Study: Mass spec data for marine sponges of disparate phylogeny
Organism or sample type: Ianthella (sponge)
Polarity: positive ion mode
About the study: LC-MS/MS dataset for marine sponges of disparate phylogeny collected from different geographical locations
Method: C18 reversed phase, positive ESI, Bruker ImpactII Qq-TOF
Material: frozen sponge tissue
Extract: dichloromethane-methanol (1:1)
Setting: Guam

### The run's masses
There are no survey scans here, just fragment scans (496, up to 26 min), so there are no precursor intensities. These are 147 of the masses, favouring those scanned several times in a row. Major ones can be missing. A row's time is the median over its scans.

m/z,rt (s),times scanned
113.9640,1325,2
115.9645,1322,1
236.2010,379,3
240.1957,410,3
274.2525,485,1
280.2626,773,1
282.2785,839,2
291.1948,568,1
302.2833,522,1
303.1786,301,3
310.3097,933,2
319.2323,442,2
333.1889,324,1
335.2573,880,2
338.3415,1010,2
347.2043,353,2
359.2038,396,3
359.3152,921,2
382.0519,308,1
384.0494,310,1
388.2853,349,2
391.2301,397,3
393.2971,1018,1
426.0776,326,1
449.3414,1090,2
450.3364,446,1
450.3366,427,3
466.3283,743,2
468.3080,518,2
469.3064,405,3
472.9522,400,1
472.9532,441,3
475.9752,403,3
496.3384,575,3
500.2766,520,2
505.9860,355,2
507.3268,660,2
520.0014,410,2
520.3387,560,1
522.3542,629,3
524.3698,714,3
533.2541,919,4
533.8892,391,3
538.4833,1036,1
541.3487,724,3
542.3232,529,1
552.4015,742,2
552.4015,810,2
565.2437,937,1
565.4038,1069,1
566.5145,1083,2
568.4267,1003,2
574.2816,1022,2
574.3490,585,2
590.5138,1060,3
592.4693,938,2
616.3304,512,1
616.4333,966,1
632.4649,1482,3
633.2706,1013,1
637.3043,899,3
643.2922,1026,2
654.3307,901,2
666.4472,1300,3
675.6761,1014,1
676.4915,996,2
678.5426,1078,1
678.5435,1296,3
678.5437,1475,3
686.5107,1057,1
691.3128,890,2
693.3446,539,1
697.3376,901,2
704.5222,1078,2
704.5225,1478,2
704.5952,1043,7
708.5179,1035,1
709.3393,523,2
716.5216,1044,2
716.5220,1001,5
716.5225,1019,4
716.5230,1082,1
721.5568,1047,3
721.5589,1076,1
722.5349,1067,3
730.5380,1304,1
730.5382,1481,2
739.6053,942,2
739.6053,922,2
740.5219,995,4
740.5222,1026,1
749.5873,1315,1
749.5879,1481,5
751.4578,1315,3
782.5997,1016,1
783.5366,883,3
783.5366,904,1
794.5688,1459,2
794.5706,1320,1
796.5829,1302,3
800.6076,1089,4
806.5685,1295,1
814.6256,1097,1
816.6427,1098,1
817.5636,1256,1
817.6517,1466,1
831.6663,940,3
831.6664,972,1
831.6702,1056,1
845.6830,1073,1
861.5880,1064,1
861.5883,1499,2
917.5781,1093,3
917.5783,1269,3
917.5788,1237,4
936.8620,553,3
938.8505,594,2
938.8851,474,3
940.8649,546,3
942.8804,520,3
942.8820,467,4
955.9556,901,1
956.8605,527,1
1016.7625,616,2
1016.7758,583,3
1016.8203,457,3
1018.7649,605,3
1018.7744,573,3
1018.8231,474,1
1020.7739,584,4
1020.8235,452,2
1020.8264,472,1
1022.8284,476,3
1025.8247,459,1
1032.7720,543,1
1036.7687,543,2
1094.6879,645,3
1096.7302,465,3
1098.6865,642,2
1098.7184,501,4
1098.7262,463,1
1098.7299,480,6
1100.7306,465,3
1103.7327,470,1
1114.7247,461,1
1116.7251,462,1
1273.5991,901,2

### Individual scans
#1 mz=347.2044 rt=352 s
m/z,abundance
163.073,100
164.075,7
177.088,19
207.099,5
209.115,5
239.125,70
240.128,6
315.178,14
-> Tentatively COCNc1nc(N(COC)COC)nc(N(COC)COC)n1 (C13H26N6O5, [M+H]+). Likely class: Triazines.
Peak assignments: 163.073 C6H7N6+; 177.088 C7H9N6+; 239.125 C11H17N3O3+•; 315.178 C12H23N6O4+
Possible structures for C13H26N6O5 [M+H]+ (probability): COCNc1nc(N(COC)COC)nc(N(COC)COC)n1 (69%); something else (31%)

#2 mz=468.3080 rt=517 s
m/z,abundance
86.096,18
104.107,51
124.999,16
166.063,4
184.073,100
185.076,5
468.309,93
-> lysophosphatidylcholine; LPC 14:0; C22H46NO7P; [M+H]+.
Peak assignments: 86.096 C5H12N+; 104.107 C5H14NO+; 124.999 C2H6O4P+; 166.063 C5H13NO3P+; 184.073 C5H15NO4P+; 468.309 C22H47NO7P+ precursor

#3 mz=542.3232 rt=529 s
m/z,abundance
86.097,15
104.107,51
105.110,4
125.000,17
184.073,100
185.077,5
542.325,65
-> Fragments are those of a lysophosphatidylcholine. Mass fits LPC 20:5, C28H48NO7P, as [M+H]+.
Peak assignments: 86.097 C5H12N+; 104.107 C5H14NO+; 125.000 C2H6O4P+; 184.073 C5H15NO4P+; 542.325 C28H49NO7P+ precursor

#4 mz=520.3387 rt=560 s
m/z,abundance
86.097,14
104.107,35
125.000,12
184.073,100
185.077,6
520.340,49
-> lysophosphatidylcholine; LPC 18:2; C26H50NO7P; [M+H]+.
Peak assignments: 86.097 C5H12N+; 104.107 C5H14NO+; 125.000 C2H6O4P+; 184.073 C5H15NO4P+; 520.340 C26H51NO7P+ precursor

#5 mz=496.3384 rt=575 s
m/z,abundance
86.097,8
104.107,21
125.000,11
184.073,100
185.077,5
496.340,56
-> lysophosphatidylcholine; LPC 16:0; C24H50NO7P; [M+H]+.
Peak assignments: 86.097 C5H12N+; 104.107 C5H14NO+; 125.000 C2H6O4P+; 184.073 C5H15NO4P+; 496.340 C24H51NO7P+ precursor

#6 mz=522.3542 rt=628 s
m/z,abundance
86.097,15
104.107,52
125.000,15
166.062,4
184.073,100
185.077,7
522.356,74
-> lysophosphatidylcholine; LPC 18:1; C26H52NO7P; [M+H]+.
Peak assignments: 86.097 C5H12N+; 104.107 C5H14NO+; 125.000 C2H6O4P+; 166.062 C5H13NO3P+; 184.073 C5H15NO4P+; 522.356 C26H53NO7P+ precursor

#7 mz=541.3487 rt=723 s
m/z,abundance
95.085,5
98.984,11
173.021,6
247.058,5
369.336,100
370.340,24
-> Probably LPG 20:0, C26H53O9P, as [M+H]+.
Peak assignments: 95.085 C7H11+; 98.984 H4O4P+; 173.021 C3H10O6P+; 247.058 C6H16O8P+; 369.336 C23H45O3+

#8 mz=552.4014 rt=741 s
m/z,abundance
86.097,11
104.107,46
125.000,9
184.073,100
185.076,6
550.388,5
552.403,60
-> Lipid: LPC 20:0 (C28H58NO7P, [M+H]+). Branching and the place of the chain on the backbone are not determined.
Peak assignments: 86.097 C5H12N+; 104.107 C5H14NO+; 125.000 C2H6O4P+; 184.073 C5H15NO4P+; 552.403 C28H59NO7P+ precursor

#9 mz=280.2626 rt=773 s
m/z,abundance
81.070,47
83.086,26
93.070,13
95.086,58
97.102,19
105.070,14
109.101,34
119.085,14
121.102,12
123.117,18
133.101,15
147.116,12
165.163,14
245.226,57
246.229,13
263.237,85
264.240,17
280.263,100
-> A weak lead: FA 18:2 amide, C18H33NO, [M+H]+.
Peak assignments: 81.070 C6H9+; 83.086 C6H11+; 93.070 C7H9+; 95.086 C7H11+; 97.102 C7H13+; 105.070 C8H9+; 109.101 C8H13+; 119.085 C9H11+; 121.102 C9H13+; 123.117 C9H15+; 133.101 C10H13+; 147.116 C11H15+; 165.163 C12H21+; 245.226 C18H29+; 263.237 C18H31O+; 280.263 C18H34NO+ precursor

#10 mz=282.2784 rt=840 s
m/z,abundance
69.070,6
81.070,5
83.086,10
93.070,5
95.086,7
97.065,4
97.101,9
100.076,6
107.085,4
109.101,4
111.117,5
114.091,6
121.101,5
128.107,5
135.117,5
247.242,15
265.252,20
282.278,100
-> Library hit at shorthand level: FA 18:1 amide | C18H35NO | [M+H]+. (fatty acid amide).
Peak assignments: 81.070 C6H9+; 83.086 C6H11+; 93.070 C7H9+; 95.086 C7H11+; 97.065 C6H9O+; 97.101 C7H13+; 100.076 C5H10NO+; 107.085 C8H11+; 109.101 C8H13+; 111.117 C8H15+; 114.091 C6H12NO+; 121.101 C9H13+; 128.107 C7H14NO+; 135.117 C10H15+; 247.242 C18H31+; 265.252 C18H33O+; 282.278 C18H36NO+ precursor

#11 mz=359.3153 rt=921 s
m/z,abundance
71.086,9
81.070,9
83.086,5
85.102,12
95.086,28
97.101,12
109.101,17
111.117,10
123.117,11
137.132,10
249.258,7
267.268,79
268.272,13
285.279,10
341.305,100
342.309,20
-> [M+H]+ of C21H42O4. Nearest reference: MG 18:0; the fit is partial. Belongs to monoacylglycerol.
Peak assignments: 71.086 C5H11+; 81.070 C6H9+; 83.086 C6H11+; 85.102 C6H13+; 95.086 C7H11+; 97.101 C7H13+; 109.101 C8H13+; 111.117 C8H15+; 123.117 C9H15+; 137.132 C10H17+; 249.258 C18H33+; 267.268 C18H35O+; 285.279 C18H37O2+; 341.305 C21H41O3+

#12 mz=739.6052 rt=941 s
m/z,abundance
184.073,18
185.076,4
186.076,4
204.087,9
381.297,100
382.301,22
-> A weak lead: MG 18:0, C21H42O4, [2M+Na]+. Another ion of the same compound would help confirm this.
Peak assignments: 381.297 C21H42NaO4+

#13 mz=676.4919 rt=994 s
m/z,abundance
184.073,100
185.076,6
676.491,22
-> PC 28:1, C36H70NO8P, [M+H]+; phosphatidylcholine by its class-specific fragments.
Peak assignments: 184.073 C5H15NO4P+; 676.491 C36H71NO8P+ precursor

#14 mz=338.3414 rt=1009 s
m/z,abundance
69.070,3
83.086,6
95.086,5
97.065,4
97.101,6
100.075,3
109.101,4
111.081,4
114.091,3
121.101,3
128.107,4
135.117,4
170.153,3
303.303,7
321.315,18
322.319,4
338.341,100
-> [M+H]+ of C22H43NO. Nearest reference: FA 22:1 amide; the fit is partial. (fatty acid amide).
Peak assignments: 69.070 C5H9+; 83.086 C6H11+; 95.086 C7H11+; 97.101 C7H13+; 100.075 C5H10NO+; 109.101 C8H13+; 114.091 C6H12NO+; 121.101 C9H13+; 135.117 C10H15+; 303.303 C22H39+; 321.315 C22H41O+; 338.341 C22H44NO+ precursor

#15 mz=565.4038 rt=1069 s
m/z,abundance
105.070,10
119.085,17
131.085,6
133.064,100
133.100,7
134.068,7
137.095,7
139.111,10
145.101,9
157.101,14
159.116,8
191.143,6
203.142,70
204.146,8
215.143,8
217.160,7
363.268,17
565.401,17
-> Level 3: C40H52O2 | [M+H]+ | Canthaxanthin (Euglenanone) or isomer | CC(C=CC=C(C)C=CC1=C(C)C(=O)CCC1(C)C)=CC=CC=C(C)C=CC=C(C)C=CC1=C(C)C(=O)CCC1(C)C. Class: Lipids and lipid-like molecules > Prenol lipids.
Peak assignments: 105.070 C8H9+; 119.085 C9H11+; 131.085 C10H11+; 133.064 C9H9O+; 137.095 C9H13O+; 139.111 C9H15O+; 145.101 C11H13+; 157.101 C12H13+; 159.116 C12H15+; 191.143 C13H19O+; 203.142 C14H19O+; 215.143 C15H19O+; 565.401 C40H53O2+ precursor

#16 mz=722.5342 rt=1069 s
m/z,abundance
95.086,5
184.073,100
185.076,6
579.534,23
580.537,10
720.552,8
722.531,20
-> A weak lead: PS O-32:0, C38H76NO9P, [M+H]+. This scan alone may not settle the call.
Peak assignments: 95.086 C7H11+; 184.073 C5H15NO4P+; 579.534 C37H71O4+; 722.531 C38H77NO9P+ precursor

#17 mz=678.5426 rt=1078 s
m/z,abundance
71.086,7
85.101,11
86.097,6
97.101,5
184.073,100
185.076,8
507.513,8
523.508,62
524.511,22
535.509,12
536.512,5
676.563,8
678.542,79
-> Lipid: PC O-29:0 (C37H76NO7P, [M+H]+). Sum composition; the individual chains are not resolved.
Peak assignments: 71.086 C5H11+; 85.101 C6H13+; 86.097 C5H12N+; 97.101 C7H13+; 184.073 C5H15NO4P+; 507.513 C34H67O2+; 523.508 C34H67O3+; 535.509 C35H67O3+; 678.542 C37H77NO7P+ precursor

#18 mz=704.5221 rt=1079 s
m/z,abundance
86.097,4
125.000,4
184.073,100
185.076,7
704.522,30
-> [M+H]+ of PC 30:1, C38H74NO8P (rule-based lipid annotation).
Peak assignments: 86.097 C5H12N+; 125.000 C2H6O4P+; 184.073 C5H15NO4P+; 704.522 C38H75NO8P+ precursor

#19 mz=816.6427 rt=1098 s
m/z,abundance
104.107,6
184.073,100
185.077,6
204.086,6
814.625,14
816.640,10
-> [M+H]+ of PC 38:1, C46H90NO8P (rule-based lipid annotation). Sum composition; the individual chains are not resolved.
Peak assignments: 104.107 C5H14NO+; 184.073 C5H15NO4P+; 204.086 C8H14NO5+; 816.640 C46H91NO8P+ precursor

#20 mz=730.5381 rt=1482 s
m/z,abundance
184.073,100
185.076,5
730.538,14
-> PC 32:2, C40H76NO8P, [M+H]+; phosphatidylcholine by its class-specific fragments.
Peak assignments: 184.073 C5H15NO4P+; 730.538 C40H77NO8P+ precursor

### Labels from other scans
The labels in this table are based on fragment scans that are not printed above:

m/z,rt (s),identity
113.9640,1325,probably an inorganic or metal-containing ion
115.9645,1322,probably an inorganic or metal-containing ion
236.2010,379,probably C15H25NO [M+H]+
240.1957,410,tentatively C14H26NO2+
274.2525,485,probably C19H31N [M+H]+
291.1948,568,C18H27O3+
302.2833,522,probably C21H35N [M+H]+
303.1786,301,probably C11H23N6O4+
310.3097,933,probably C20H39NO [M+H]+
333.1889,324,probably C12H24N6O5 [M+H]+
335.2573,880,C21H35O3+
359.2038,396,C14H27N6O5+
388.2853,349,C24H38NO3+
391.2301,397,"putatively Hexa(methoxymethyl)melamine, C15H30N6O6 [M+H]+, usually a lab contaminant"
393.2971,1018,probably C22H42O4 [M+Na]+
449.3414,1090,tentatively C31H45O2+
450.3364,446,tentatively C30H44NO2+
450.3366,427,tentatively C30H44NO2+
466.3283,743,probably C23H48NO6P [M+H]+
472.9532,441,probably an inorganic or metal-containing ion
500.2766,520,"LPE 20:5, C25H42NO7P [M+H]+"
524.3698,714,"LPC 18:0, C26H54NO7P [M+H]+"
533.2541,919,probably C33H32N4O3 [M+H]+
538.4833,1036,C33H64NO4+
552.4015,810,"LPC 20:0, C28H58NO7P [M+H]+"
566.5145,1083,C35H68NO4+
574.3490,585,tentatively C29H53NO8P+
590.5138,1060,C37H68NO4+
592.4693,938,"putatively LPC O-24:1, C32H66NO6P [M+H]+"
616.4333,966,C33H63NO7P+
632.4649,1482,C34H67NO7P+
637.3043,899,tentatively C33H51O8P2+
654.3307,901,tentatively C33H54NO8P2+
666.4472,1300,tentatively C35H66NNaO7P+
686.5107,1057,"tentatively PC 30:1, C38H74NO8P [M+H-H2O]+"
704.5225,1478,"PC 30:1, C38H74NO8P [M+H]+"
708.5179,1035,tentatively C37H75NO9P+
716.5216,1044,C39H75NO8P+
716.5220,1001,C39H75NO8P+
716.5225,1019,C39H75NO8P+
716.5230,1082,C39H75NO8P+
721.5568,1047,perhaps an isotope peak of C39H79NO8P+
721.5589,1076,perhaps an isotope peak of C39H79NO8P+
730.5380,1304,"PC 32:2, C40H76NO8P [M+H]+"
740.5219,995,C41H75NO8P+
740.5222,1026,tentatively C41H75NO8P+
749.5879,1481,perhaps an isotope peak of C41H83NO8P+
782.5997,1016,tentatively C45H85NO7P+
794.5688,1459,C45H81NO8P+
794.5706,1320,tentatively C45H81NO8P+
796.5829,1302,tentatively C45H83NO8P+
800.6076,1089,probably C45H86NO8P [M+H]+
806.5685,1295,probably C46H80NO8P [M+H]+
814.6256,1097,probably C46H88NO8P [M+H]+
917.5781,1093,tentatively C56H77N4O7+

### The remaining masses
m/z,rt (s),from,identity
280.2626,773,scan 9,"tentatively FA 18:2 amide, C18H33NO [M+H]+"
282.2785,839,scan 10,"putatively FA 18:1 amide, C18H35NO [M+H]+, usually a lab contaminant"
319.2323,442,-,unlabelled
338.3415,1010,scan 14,"tentatively FA 22:1 amide or an isomer, C22H43NO [M+H]+, usually a lab contaminant"
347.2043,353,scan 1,"tentatively COCNc1nc(N(COC)COC)nc(N(COC)COC)n1, C13H26N6O5 [M+H]+, usually a lab contaminant"
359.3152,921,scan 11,"tentatively MG 18:0 or an isomer, C21H42O4 [M+H]+"
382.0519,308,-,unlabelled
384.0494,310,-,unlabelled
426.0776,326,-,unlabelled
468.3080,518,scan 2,"LPC 14:0, C22H46NO7P [M+H]+"
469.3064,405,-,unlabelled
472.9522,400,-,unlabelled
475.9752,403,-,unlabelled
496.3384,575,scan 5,"LPC 16:0, C24H50NO7P [M+H]+"
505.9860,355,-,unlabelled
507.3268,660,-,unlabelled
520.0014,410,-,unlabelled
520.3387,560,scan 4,"LPC 18:2, C26H50NO7P [M+H]+"
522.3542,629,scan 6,"LPC 18:1, C26H52NO7P [M+H]+"
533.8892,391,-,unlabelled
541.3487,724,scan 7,"likely LPG 20:0, C26H53O9P [M+H]+"
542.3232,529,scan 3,"LPC 20:5, C28H48NO7P [M+H]+"
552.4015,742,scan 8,"LPC 20:0, C28H58NO7P [M+H]+"
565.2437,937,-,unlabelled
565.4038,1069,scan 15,"tentatively Canthaxanthin (Euglenanone) or an isomer, C40H52O2 [M+H]+"
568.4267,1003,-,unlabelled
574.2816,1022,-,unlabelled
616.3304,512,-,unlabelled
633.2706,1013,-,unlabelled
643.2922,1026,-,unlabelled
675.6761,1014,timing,"probably [2M+H]+ of the molecule that gives 338.3415 (tentatively FA 22:1 amide or an isomer), usually a lab contaminant"
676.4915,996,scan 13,"PC 28:1, C36H70NO8P [M+H]+"
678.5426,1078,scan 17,"PC O-29:0, C37H76NO7P [M+H]+"
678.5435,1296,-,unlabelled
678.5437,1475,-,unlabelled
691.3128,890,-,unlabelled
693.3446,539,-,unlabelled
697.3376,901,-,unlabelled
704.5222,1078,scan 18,"PC 30:1, C38H74NO8P [M+H]+"
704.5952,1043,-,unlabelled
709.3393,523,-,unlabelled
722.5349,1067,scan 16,"tentatively PS O-32:0, C38H76NO9P [M+H]+"
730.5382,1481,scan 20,"PC 32:2, C40H76NO8P [M+H]+"
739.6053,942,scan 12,"tentatively MG 18:0, C21H42O4 [2M+Na]+"
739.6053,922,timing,probably [2M+Na]+ of the molecule that gives 359.3152 (tentatively MG 18:0 or an isomer)
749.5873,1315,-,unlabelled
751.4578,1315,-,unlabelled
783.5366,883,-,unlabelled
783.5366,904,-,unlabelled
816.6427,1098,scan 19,"PC 38:1, C46H90NO8P [M+H]+"
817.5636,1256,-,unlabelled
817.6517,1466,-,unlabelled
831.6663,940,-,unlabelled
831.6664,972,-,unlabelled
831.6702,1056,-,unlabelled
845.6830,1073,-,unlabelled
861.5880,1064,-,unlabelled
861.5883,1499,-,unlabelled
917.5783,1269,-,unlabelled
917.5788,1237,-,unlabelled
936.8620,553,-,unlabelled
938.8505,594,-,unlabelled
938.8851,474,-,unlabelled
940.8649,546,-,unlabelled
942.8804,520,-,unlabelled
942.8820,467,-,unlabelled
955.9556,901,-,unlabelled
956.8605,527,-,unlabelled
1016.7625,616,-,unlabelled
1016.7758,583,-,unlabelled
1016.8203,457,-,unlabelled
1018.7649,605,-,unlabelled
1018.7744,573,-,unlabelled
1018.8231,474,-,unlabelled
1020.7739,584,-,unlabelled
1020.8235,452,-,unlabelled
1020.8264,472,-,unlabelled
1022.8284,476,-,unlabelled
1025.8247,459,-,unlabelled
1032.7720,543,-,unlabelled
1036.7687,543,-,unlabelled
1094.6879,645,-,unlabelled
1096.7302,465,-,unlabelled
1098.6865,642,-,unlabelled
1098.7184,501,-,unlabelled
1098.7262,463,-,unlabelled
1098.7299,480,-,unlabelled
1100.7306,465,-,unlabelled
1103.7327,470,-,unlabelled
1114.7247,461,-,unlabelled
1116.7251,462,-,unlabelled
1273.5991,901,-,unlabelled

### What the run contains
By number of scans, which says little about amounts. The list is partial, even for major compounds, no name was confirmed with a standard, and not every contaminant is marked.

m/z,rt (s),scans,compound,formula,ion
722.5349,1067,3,tentatively PS O-32:0,C38H76NO9P,[M+H]+
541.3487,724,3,likely LPG 20:0,C26H53O9P,[M+H]+
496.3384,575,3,LPC 16:0,C24H50NO7P,[M+H]+
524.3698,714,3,LPC 18:0,C26H54NO7P,[M+H]+
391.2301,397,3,"putatively Hexa(methoxymethyl)melamine, usually a lab contaminant",C15H30N6O6,[M+H]+
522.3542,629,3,LPC 18:1,C26H52NO7P,[M+H]+
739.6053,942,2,tentatively MG 18:0,C21H42O4,[2M+Na]+
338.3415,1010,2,"tentatively FA 22:1 amide or an isomer, usually a lab contaminant",C22H43NO,[M+H]+
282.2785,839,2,"putatively FA 18:1 amide, usually a lab contaminant",C18H35NO,[M+H]+
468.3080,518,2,LPC 14:0,C22H46NO7P,[M+H]+
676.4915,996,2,PC 28:1,C36H70NO8P,[M+H]+
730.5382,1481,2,PC 32:2,C40H76NO8P,[M+H]+
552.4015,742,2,LPC 20:0,C28H58NO7P,[M+H]+
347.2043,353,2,"tentatively COCNc1nc(N(COC)COC)nc(N(COC)COC)n1, usually a lab contaminant",C13H26N6O5,[M+H]+
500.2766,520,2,LPE 20:5,C25H42NO7P,[M+H]+
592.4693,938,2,putatively LPC O-24:1,C32H66NO6P,[M+H]+
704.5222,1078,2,PC 30:1,C38H74NO8P,[M+H]+
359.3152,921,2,tentatively MG 18:0 or an isomer,C21H42O4,[M+H]+
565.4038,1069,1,tentatively Canthaxanthin (Euglenanone) or an isomer,C40H52O2,[M+H]+
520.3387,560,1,LPC 18:2,C26H50NO7P,[M+H]+
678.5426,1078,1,PC O-29:0,C37H76NO7P,[M+H]+
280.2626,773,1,tentatively FA 18:2 amide,C18H33NO,[M+H]+
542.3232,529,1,LPC 20:5,C28H48NO7P,[M+H]+
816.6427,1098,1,PC 38:1,C46H90NO8P,[M+H]+